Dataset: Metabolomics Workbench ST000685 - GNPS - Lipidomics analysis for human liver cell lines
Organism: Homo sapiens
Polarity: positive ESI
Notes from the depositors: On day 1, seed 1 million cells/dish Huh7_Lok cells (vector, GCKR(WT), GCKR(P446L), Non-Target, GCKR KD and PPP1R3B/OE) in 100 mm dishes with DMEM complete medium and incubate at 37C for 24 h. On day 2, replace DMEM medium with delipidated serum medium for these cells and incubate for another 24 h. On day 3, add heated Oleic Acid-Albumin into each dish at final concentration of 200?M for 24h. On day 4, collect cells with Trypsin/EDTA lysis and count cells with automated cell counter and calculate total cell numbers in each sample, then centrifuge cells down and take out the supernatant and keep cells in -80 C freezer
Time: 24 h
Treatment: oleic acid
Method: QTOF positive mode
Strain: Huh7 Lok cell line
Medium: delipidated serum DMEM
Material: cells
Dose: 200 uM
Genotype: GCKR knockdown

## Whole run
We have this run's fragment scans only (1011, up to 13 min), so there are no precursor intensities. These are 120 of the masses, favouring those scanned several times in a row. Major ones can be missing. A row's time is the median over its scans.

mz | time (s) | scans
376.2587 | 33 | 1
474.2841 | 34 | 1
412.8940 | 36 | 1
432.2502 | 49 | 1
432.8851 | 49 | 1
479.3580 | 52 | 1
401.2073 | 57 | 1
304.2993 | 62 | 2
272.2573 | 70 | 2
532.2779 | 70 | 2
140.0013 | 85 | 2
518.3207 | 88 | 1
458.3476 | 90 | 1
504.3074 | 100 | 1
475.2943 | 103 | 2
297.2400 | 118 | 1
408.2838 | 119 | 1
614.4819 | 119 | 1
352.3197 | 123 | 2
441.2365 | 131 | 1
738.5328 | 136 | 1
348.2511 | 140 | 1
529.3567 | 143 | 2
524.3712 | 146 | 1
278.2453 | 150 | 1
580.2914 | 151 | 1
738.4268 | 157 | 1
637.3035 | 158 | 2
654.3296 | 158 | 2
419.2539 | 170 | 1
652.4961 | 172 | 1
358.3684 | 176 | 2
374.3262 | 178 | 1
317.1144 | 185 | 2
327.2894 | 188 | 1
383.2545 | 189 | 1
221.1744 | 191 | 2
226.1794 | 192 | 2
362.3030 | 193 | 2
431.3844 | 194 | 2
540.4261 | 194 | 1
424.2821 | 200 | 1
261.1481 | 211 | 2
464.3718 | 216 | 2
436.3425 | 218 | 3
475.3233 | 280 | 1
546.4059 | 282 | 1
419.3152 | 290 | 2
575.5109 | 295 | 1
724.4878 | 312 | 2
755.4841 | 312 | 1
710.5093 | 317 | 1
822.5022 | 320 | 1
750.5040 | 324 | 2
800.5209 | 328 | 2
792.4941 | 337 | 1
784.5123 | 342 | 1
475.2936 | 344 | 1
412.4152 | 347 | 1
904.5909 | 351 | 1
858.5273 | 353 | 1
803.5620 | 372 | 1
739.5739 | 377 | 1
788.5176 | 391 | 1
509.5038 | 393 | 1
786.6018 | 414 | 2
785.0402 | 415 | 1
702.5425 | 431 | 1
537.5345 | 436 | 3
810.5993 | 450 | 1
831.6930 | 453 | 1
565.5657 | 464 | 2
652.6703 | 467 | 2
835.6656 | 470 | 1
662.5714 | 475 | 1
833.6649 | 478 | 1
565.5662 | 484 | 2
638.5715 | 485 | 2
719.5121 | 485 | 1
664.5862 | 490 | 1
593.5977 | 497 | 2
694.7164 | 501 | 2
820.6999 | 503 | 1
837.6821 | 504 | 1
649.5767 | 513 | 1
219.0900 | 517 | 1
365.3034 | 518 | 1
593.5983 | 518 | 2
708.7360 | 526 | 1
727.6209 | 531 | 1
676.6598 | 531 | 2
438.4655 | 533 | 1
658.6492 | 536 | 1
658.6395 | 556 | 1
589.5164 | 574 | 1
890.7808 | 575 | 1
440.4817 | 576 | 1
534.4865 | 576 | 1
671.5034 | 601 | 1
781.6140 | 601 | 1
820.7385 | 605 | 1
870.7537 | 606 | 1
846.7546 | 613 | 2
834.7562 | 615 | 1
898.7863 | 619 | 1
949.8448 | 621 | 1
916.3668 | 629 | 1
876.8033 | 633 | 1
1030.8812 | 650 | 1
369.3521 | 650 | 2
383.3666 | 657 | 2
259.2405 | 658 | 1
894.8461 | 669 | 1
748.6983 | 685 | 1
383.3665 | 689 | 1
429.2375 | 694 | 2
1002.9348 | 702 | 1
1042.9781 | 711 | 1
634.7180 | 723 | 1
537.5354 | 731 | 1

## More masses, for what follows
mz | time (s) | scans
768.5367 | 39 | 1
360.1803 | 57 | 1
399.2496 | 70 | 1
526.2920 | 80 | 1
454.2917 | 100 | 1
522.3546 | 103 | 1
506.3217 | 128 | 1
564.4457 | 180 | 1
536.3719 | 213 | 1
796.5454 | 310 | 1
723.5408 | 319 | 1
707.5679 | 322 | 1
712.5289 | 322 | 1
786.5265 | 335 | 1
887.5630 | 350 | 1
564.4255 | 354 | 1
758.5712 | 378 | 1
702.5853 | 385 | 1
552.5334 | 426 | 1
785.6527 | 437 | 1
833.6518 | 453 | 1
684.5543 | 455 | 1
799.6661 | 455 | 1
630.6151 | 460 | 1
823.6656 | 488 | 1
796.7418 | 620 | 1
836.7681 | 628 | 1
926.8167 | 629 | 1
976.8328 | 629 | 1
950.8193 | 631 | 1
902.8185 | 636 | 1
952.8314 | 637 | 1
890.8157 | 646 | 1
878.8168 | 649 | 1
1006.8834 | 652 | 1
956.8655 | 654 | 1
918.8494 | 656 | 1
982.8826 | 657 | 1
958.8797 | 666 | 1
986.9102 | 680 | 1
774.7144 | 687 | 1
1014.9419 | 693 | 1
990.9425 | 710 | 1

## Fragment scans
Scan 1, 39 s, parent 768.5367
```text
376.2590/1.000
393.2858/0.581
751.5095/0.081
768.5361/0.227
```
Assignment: [2M+NH4]+ of C21H33N3O3; best candidate, uncertain: CC(C)(C)C(=O)Nc1cc(NC(=O)C(C)(C)C)cc(NC(=O)C(C)(C)C)c1. Another ion of the same compound would help confirm this.
Peak assignments: m/z 768.5361 C42H70N7O6+ (precursor) | m/z 751.5095 C42H67N6O6+ | m/z 393.2858 C21H37N4O3+ | m/z 376.2590 C21H34N3O3+

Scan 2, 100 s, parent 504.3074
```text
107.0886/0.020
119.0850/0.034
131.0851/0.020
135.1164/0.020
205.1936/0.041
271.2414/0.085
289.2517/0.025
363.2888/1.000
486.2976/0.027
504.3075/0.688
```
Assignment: lysophosphatidylethanolamine; LPE 20:3; C25H46NO7P; [M+H]+. Double-bond position and branching are not determined.
Peak assignments: m/z 504.3075 C25H47NO7P+ (precursor) | m/z 363.2888 C23H39O3+ | m/z 271.2414 C20H31+ | m/z 205.1936 C15H25+

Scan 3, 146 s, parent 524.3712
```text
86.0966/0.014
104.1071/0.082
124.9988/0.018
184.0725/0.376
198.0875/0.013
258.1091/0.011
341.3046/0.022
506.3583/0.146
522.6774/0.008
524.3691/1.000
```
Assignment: Level 3: LPC 18:0 | C26H54NO7P | [M+H]+.
Peak assignments: m/z 524.3691 C26H55NO7P+ (precursor) | m/z 506.3583 C26H53NO6P+ | m/z 341.3046 C21H41O3+ | m/z 184.0725 C5H15NO4P+ | m/z 124.9988 C2H6O4P+ | m/z 104.1071 C5H14NO+

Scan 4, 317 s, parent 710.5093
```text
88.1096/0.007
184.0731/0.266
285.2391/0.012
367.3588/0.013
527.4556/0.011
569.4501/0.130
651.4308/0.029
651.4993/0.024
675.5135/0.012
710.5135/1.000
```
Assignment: Probably PC O-32:5, C40H72NO7P, as [M+H]+.
Peak assignments: m/z 710.5135 C40H73NO7P+ (precursor) | m/z 367.3588 C24H47O2+ | m/z 184.0731 C5H15NO4P+

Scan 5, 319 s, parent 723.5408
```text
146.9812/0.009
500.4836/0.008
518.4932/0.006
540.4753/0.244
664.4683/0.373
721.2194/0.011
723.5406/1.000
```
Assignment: A weak lead: SM 34:2;O2, C39H77N2O6P, [M+Na]+.
Peak assignments: m/z 723.5406 C39H77N2NaO6P+ (precursor) | m/z 664.4683 C36H68NNaO6P+

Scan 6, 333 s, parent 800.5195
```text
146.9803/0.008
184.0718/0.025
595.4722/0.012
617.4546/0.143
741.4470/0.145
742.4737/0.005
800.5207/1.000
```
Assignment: A weak lead: PC 36:6, C44H76NO8P, [M+Na]+.
Peak assignments: m/z 800.5207 C44H76NNaO8P+ (precursor) | m/z 741.4470 C41H67NaO8P+ | m/z 146.9803 C2H5NaO4P+

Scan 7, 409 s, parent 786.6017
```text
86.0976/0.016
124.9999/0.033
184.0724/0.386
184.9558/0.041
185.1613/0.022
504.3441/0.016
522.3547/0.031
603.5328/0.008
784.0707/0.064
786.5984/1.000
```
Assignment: Level 3: PC 36:2 | C44H84NO8P | [M+H]+. Sum composition; the individual chains are not resolved.
Peak assignments: m/z 786.5984 C44H85NO8P+ (precursor) | m/z 522.3547 C26H53NO7P+ | m/z 504.3441 C26H51NO6P+ | m/z 184.0724 C5H15NO4P+ | m/z 124.9999 C2H6O4P+

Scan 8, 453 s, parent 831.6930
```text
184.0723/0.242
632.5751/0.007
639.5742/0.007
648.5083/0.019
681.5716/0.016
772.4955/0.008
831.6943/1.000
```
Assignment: A weak lead: SM 42:1;O3, C47H95N2O7P, [M+H]+.
Peak assignments: m/z 831.6943 C47H96N2O7P+ (precursor) | m/z 184.0723 C5H15NO4P+

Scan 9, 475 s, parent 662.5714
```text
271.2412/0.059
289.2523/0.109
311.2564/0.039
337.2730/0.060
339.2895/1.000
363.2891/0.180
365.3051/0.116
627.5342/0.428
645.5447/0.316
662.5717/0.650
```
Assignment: Level 3: DG 18:1_20:3 | C41H72O5 | [M+NH4]+.
Peak assignments: m/z 662.5717 C41H76NO5+ (precursor) | m/z 645.5447 C41H73O5+ | m/z 627.5342 C41H71O4+ | m/z 365.3051 C23H41O3+ | m/z 363.2891 C23H39O3+ | m/z 339.2895 C21H39O3+ | m/z 337.2730 C21H37O3+ | m/z 289.2523 C20H33O+ | m/z 271.2412 C20H31+

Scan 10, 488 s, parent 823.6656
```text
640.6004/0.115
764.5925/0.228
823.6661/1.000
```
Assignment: [M+Na]+ of SM 41:1;O2, C46H93N2O6P.
Peak assignments: m/z 823.6661 C46H93N2NaO6P+ (precursor) | m/z 764.5925 C43H84NNaO6P+

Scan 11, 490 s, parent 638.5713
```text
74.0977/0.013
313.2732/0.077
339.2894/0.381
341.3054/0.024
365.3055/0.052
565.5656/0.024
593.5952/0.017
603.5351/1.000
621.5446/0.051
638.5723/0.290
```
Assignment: Level 3: DG 18:1_18:1 | C39H72O5 | [M+NH4]+. Double-bond positions are not determined.
Peak assignments: m/z 638.5723 C39H76NO5+ (precursor) | m/z 621.5446 C39H73O5+ | m/z 603.5351 C39H71O4+ | m/z 365.3055 C23H41O3+ | m/z 339.2894 C21H39O3+ | m/z 313.2732 C19H37O3+

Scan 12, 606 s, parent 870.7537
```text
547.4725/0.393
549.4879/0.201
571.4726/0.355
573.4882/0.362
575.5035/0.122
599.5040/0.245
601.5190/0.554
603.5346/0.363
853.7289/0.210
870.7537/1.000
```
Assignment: Level 3: TG 52:5 | C55H96O6 | [M+NH4]+.
Peak assignments: m/z 870.7537 C55H100NO6+ (precursor) | m/z 853.7289 C55H97O6+ | m/z 603.5346 C39H71O4+ | m/z 601.5190 C39H69O4+ | m/z 599.5040 C39H67O4+ | m/z 575.5035 C37H67O4+ | m/z 573.4882 C37H65O4+ | m/z 571.4726 C37H63O4+ | m/z 549.4879 C35H65O4+ | m/z 547.4725 C35H63O4+

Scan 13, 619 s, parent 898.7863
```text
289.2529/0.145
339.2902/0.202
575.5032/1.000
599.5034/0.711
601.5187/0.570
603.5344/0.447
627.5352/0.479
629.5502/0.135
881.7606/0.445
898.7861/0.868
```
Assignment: [M+NH4]+ of TG 54:5, C57H100O6 (rule-based lipid annotation). Sum composition; the individual chains are not resolved.
Peak assignments: m/z 898.7861 C57H104NO6+ (precursor) | m/z 881.7606 C57H101O6+ | m/z 629.5502 C41H73O4+ | m/z 627.5352 C41H71O4+ | m/z 603.5344 C39H71O4+ | m/z 601.5187 C39H69O4+ | m/z 599.5034 C39H67O4+ | m/z 575.5032 C37H67O4+ | m/z 339.2902 C21H39O3+ | m/z 289.2529 C20H33O+

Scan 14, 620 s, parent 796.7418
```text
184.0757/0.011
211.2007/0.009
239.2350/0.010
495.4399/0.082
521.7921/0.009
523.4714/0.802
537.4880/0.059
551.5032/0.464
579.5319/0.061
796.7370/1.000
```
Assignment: Level 3: TG 46:0 | C49H94O6 | [M+NH4]+. Only the total of carbons and double bonds is known.
Peak assignments: m/z 796.7370 C49H98NO6+ (precursor) | m/z 579.5319 C37H71O4+ | m/z 551.5032 C35H67O4+ | m/z 537.4880 C34H65O4+ | m/z 523.4714 C33H63O4+ | m/z 495.4399 C31H59O4+

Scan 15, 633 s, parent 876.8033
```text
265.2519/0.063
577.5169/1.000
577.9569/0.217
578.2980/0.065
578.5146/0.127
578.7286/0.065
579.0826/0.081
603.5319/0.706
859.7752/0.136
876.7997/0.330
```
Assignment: [M+NH4]+ of TG 52:2, C55H102O6 (rule-based lipid annotation).
Peak assignments: m/z 876.7997 C55H106NO6+ (precursor) | m/z 859.7752 C55H103O6+ | m/z 603.5319 C39H71O4+ | m/z 578.5146 C36H68NO4+ | m/z 577.5169 C37H69O4+ | m/z 265.2519 C18H33O+

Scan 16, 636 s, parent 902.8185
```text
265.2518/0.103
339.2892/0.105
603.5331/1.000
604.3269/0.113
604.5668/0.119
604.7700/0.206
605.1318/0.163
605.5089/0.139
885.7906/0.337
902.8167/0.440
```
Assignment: [M+NH4]+ of TG 54:3, C57H104O6 (rule-based lipid annotation). Only the total of carbons and double bonds is known.
Peak assignments: m/z 902.8167 C57H108NO6+ (precursor) | m/z 885.7906 C57H105O6+ | m/z 605.5089 C38H69O5+ | m/z 604.5668 C39H74NO3+ | m/z 603.5331 C39H71O4+ | m/z 339.2892 C21H39O3+ | m/z 265.2518 C18H33O+

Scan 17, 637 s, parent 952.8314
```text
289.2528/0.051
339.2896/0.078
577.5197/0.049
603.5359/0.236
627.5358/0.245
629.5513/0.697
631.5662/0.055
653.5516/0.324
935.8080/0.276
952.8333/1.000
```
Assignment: triacylglycerol; TG 58:6; C61H106O6; [M+NH4]+.
Peak assignments: m/z 952.8333 C61H110NO6+ (precursor) | m/z 935.8080 C61H107O6+ | m/z 653.5516 C43H73O4+ | m/z 631.5662 C41H75O4+ | m/z 629.5513 C41H73O4+ | m/z 627.5358 C41H71O4+ | m/z 603.5359 C39H71O4+ | m/z 577.5197 C37H69O4+ | m/z 339.2896 C21H39O3+ | m/z 289.2528 C20H33O+

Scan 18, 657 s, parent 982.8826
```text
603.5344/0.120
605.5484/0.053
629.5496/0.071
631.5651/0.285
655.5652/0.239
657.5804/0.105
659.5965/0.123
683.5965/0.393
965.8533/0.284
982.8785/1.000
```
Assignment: Level 3: TG 60:5 | C63H112O6 | [M+NH4]+.
Peak assignments: m/z 982.8785 C63H116NO6+ (precursor) | m/z 965.8533 C63H113O6+ | m/z 683.5965 C45H79O4+ | m/z 659.5965 C43H79O4+ | m/z 657.5804 C43H77O4+ | m/z 655.5652 C43H75O4+ | m/z 631.5651 C41H75O4+ | m/z 629.5496 C41H73O4+ | m/z 605.5484 C39H73O4+ | m/z 603.5344 C39H71O4+

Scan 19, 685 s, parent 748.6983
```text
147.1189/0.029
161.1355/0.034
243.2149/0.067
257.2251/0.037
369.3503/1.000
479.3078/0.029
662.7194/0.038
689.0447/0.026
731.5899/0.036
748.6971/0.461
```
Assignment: Level 3: CE 24:3 | C51H86O2 | [M+NH4]+.
Peak assignments: m/z 748.6971 C51H90NO2+ (precursor) | m/z 369.3503 C27H45+

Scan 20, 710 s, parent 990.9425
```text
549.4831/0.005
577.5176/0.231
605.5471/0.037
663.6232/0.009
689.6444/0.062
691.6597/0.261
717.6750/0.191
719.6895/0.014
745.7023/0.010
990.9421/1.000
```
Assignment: [M+NH4]+ of TG 60:1, C63H120O6 (rule-based lipid annotation). Only the total of carbons and double bonds is known.
Peak assignments: m/z 990.9421 C63H124NO6+ (precursor) | m/z 719.6895 C47H91O4+ | m/z 717.6750 C47H89O4+ | m/z 691.6597 C45H87O4+ | m/z 689.6444 C45H85O4+ | m/z 605.5471 C39H73O4+ | m/z 577.5176 C37H69O4+

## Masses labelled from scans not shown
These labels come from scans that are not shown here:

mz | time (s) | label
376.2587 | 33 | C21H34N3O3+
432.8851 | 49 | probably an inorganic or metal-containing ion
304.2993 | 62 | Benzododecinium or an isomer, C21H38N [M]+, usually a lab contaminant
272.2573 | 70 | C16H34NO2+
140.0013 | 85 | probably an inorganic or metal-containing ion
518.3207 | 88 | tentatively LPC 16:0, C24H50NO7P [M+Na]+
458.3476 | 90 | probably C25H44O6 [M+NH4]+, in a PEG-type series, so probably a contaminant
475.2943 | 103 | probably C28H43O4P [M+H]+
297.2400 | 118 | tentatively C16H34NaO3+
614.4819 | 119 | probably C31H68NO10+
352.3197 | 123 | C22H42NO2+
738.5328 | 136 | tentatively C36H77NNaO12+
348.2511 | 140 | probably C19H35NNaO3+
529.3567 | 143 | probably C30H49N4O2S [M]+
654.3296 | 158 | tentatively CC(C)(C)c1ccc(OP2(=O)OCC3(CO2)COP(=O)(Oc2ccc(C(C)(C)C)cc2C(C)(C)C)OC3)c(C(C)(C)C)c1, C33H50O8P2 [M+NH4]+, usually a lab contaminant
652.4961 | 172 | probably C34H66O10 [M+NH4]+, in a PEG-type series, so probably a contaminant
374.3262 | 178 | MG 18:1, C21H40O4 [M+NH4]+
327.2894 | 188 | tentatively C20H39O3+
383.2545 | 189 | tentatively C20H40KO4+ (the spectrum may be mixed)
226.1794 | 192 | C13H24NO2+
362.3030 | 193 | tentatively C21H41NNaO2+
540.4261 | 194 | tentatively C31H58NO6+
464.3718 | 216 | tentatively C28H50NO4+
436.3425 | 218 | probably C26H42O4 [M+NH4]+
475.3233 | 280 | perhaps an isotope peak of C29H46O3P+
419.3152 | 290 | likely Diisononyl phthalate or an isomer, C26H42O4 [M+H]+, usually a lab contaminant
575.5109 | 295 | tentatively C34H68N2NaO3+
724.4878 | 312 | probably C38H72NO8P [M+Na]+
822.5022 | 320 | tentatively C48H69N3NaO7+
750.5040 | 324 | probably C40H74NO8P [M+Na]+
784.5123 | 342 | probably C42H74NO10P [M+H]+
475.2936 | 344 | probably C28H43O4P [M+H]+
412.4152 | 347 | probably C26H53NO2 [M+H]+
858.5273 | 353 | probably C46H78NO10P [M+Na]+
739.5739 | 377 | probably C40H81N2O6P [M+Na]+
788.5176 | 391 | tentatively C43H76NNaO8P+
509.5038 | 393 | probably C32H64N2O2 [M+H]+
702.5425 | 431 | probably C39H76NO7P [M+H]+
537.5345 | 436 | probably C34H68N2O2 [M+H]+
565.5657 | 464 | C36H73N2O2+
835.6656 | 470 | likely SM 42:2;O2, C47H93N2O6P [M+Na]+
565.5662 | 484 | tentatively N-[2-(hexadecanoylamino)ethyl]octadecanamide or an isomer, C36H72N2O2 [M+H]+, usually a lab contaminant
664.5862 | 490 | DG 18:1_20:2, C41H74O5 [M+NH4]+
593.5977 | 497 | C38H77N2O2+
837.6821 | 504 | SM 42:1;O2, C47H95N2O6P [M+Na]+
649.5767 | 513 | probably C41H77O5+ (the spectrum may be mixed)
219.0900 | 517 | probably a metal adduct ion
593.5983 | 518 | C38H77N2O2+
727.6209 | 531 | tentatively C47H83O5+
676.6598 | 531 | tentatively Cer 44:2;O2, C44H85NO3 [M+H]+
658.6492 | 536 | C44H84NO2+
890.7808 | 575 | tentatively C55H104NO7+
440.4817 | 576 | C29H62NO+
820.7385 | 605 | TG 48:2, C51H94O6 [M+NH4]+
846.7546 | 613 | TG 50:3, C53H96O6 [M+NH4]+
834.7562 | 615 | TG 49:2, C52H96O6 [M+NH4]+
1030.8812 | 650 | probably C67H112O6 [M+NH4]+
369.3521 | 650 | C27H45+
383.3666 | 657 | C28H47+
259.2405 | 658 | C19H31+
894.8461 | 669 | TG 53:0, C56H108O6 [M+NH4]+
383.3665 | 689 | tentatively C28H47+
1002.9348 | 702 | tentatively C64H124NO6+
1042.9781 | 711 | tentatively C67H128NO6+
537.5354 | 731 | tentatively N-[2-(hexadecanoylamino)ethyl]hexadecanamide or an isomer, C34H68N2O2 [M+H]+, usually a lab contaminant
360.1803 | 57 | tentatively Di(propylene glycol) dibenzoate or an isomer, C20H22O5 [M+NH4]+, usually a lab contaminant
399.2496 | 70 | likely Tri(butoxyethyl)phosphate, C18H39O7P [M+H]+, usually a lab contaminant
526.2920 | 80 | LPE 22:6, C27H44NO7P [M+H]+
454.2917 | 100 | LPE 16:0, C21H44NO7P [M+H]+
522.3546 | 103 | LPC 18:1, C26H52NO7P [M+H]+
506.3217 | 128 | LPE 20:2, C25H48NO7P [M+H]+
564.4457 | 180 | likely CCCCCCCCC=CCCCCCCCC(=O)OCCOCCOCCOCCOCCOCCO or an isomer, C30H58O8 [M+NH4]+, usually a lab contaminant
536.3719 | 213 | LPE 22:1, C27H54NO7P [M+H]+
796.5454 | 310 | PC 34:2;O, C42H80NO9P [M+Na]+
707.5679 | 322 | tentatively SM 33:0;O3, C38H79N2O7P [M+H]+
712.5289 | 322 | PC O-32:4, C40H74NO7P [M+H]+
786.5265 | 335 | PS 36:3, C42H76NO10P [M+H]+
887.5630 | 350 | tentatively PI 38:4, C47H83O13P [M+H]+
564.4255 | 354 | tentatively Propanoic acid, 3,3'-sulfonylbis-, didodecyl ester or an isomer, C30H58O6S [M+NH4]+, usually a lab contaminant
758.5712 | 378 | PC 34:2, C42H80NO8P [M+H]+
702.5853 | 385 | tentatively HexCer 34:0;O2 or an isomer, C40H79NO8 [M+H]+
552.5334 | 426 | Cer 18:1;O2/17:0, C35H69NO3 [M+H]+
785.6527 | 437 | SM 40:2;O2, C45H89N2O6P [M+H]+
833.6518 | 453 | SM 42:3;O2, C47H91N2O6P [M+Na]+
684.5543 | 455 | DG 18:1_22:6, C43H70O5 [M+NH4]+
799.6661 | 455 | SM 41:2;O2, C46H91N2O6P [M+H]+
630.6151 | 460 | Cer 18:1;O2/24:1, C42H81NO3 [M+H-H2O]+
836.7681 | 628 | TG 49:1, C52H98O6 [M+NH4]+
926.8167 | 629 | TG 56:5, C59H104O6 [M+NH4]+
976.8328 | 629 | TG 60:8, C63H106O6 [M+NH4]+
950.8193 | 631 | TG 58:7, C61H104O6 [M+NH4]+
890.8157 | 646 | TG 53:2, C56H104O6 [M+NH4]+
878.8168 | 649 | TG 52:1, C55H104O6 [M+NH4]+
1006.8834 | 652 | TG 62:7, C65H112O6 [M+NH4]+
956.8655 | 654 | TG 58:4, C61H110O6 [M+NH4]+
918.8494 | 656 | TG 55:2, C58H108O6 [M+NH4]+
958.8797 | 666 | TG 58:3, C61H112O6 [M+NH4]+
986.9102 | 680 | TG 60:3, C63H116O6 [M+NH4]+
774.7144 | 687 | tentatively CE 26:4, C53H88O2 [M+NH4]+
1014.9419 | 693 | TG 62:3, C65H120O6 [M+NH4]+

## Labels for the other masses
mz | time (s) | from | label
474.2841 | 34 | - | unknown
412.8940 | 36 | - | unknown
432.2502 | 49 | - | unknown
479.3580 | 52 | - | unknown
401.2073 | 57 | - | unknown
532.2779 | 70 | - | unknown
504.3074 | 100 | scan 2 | LPE 20:3, C25H46NO7P [M+H]+
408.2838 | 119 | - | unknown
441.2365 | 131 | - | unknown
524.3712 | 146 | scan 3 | LPC 18:0, C26H54NO7P [M+H]+
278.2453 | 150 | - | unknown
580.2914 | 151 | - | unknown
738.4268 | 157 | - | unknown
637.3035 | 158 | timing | probably [M+H]+ of the molecule that gives 654.3296 (C33H50O8P2), usually a lab contaminant
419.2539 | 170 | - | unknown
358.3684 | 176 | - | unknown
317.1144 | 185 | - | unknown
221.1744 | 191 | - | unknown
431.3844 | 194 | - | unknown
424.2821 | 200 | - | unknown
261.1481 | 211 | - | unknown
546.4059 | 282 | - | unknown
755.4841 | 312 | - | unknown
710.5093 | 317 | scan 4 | likely PC O-32:5, C40H72NO7P [M+H]+
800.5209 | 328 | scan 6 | tentatively PC 36:6, C44H76NO8P [M+Na]+
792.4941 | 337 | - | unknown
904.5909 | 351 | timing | probably [M+NH4]+ of the molecule that gives 887.5630 (tentatively PI 38:4)
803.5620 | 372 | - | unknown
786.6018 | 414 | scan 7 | PC 36:2, C44H84NO8P [M+H]+
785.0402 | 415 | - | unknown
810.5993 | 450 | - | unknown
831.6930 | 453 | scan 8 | tentatively SM 42:1;O3, C47H95N2O7P [M+H]+
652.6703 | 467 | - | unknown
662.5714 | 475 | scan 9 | DG 18:1_20:3, C41H72O5 [M+NH4]+
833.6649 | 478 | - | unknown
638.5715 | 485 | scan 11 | DG 18:1_18:1, C39H72O5 [M+NH4]+
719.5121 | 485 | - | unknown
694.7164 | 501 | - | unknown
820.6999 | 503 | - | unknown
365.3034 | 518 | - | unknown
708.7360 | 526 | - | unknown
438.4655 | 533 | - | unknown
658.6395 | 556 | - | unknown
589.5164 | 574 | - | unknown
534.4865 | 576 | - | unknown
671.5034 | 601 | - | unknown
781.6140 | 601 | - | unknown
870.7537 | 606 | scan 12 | TG 52:5, C55H96O6 [M+NH4]+
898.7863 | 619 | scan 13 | TG 54:5, C57H100O6 [M+NH4]+
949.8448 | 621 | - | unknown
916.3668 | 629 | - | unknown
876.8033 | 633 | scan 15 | TG 52:2, C55H102O6 [M+NH4]+
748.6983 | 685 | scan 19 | CE 24:3, C51H86O2 [M+NH4]+
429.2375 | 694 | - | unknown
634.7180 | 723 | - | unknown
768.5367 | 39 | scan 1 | tentatively CC(C)(C)C(=O)Nc1cc(NC(=O)C(C)(C)C)cc(NC(=O)C(C)(C)C)c1, C21H33N3O3 [2M+NH4]+, usually a lab contaminant
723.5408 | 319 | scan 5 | tentatively SM 34:2;O2, C39H77N2O6P [M+Na]+
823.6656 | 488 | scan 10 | SM 41:1;O2, C46H93N2O6P [M+Na]+
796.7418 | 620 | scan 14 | TG 46:0, C49H94O6 [M+NH4]+
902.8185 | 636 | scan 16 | TG 54:3, C57H104O6 [M+NH4]+
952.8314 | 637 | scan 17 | TG 58:6, C61H106O6 [M+NH4]+
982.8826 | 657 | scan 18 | TG 60:5, C63H112O6 [M+NH4]+
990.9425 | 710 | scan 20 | TG 60:1, C63H120O6 [M+NH4]+

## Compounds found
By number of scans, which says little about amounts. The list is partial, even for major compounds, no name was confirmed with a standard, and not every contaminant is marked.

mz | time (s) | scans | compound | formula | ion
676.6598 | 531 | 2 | tentatively Cer 44:2;O2 | C44H85NO3 | [M+H]+
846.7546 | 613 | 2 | TG 50:3 | C53H96O6 | [M+NH4]+
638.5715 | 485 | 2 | DG 18:1_18:1 | C39H72O5 | [M+NH4]+
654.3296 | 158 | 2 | tentatively CC(C)(C)c1ccc(OP2(=O)OCC3(CO2)COP(=O)(Oc2ccc(C(C)(C)C)cc2C(C)(C)C)OC3)c(C(C)(C)C)c1, usually a lab contaminant | C33H50O8P2 | [M+NH4]+
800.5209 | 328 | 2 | tentatively PC 36:6 | C44H76NO8P | [M+Na]+
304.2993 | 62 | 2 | Benzododecinium or an isomer, usually a lab contaminant | C21H38N | [M]+
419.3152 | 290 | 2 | likely Diisononyl phthalate or an isomer, usually a lab contaminant | C26H42O4 | [M+H]+
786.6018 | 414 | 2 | PC 36:2 | C44H84NO8P | [M+H]+
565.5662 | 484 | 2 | tentatively N-[2-(hexadecanoylamino)ethyl]octadecanamide or an isomer, usually a lab contaminant | C36H72N2O2 | [M+H]+
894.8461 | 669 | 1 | TG 53:0 | C56H108O6 | [M+NH4]+
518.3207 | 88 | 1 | tentatively LPC 16:0 | C24H50NO7P | [M+Na]+
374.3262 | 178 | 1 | MG 18:1 | C21H40O4 | [M+NH4]+
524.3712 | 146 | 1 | LPC 18:0 | C26H54NO7P | [M+H]+
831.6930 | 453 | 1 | tentatively SM 42:1;O3 | C47H95N2O7P | [M+H]+
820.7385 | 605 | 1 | TG 48:2 | C51H94O6 | [M+NH4]+
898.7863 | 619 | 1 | TG 54:5 | C57H100O6 | [M+NH4]+
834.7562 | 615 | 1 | TG 49:2 | C52H96O6 | [M+NH4]+
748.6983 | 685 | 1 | CE 24:3 | C51H86O2 | [M+NH4]+
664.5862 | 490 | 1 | DG 18:1_20:2 | C41H74O5 | [M+NH4]+
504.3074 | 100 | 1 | LPE 20:3 | C25H46NO7P | [M+H]+
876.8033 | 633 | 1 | TG 52:2 | C55H102O6 | [M+NH4]+
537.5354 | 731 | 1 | tentatively N-[2-(hexadecanoylamino)ethyl]hexadecanamide or an isomer, usually a lab contaminant | C34H68N2O2 | [M+H]+
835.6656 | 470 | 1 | likely SM 42:2;O2 | C47H93N2O6P | [M+Na]+
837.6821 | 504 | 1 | SM 42:1;O2 | C47H95N2O6P | [M+Na]+
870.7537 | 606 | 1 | TG 52:5 | C55H96O6 | [M+NH4]+
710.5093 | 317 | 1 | likely PC O-32:5 | C40H72NO7P | [M+H]+
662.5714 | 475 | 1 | DG 18:1_20:3 | C41H72O5 | [M+NH4]+
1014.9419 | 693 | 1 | TG 62:3 | C65H120O6 | [M+NH4]+
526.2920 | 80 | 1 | LPE 22:6 | C27H44NO7P | [M+H]+
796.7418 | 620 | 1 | TG 46:0 | C49H94O6 | [M+NH4]+
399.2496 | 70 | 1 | likely Tri(butoxyethyl)phosphate, usually a lab contaminant | C18H39O7P | [M+H]+
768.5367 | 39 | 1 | tentatively CC(C)(C)C(=O)Nc1cc(NC(=O)C(C)(C)C)cc(NC(=O)C(C)(C)C)c1, usually a lab contaminant | C21H33N3O3 | [2M+NH4]+
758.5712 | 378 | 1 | PC 34:2 | C42H80NO8P | [M+H]+
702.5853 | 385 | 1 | tentatively HexCer 34:0;O2 or an isomer | C40H79NO8 | [M+H]+
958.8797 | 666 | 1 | TG 58:3 | C61H112O6 | [M+NH4]+
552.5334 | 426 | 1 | Cer 18:1;O2/17:0 | C35H69NO3 | [M+H]+
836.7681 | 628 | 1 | TG 49:1 | C52H98O6 | [M+NH4]+
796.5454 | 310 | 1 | PC 34:2;O | C42H80NO9P | [M+Na]+
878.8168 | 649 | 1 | TG 52:1 | C55H104O6 | [M+NH4]+
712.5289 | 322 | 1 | PC O-32:4 | C40H74NO7P | [M+H]+
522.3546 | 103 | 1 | LPC 18:1 | C26H52NO7P | [M+H]+
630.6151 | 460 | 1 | Cer 18:1;O2/24:1 | C42H81NO3 | [M+H-H2O]+
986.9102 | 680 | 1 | TG 60:3 | C63H116O6 | [M+NH4]+
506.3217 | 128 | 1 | LPE 20:2 | C25H48NO7P | [M+H]+
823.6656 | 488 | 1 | SM 41:1;O2 | C46H93N2O6P | [M+Na]+
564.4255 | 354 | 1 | tentatively Propanoic acid, 3,3'-sulfonylbis-, didodecyl ester or an isomer, usually a lab contaminant | C30H58O6S | [M+NH4]+
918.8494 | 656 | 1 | TG 55:2 | C58H108O6 | [M+NH4]+
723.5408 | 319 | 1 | tentatively SM 34:2;O2 | C39H77N2O6P | [M+Na]+
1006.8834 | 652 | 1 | TG 62:7 | C65H112O6 | [M+NH4]+
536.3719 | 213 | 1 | LPE 22:1 | C27H54NO7P | [M+H]+
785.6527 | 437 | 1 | SM 40:2;O2 | C45H89N2O6P | [M+H]+
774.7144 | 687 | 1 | tentatively CE 26:4 | C53H88O2 | [M+NH4]+
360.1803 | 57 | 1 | tentatively Di(propylene glycol) dibenzoate or an isomer, usually a lab contaminant | C20H22O5 | [M+NH4]+
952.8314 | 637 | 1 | TG 58:6 | C61H106O6 | [M+NH4]+
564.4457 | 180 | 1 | likely CCCCCCCCC=CCCCCCCCC(=O)OCCOCCOCCOCCOCCOCCO or an isomer, usually a lab contaminant | C30H58O8 | [M+NH4]+
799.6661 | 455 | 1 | SM 41:2;O2 | C46H91N2O6P | [M+H]+
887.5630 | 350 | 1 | tentatively PI 38:4 | C47H83O13P | [M+H]+
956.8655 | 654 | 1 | TG 58:4 | C61H110O6 | [M+NH4]+
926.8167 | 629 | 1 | TG 56:5 | C59H104O6 | [M+NH4]+
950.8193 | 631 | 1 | TG 58:7 | C61H104O6 | [M+NH4]+
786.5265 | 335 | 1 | PS 36:3 | C42H76NO10P | [M+H]+
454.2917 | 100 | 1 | LPE 16:0 | C21H44NO7P | [M+H]+
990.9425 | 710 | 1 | TG 60:1 | C63H120O6 | [M+NH4]+
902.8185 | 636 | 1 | TG 54:3 | C57H104O6 | [M+NH4]+
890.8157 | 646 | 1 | TG 53:2 | C56H104O6 | [M+NH4]+
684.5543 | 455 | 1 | DG 18:1_22:6 | C43H70O5 | [M+NH4]+
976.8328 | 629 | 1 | TG 60:8 | C63H106O6 | [M+NH4]+
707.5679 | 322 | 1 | tentatively SM 33:0;O3 | C38H79N2O7P | [M+H]+
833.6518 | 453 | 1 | SM 42:3;O2 | C47H91N2O6P | [M+Na]+
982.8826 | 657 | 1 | TG 60:5 | C63H112O6 | [M+NH4]+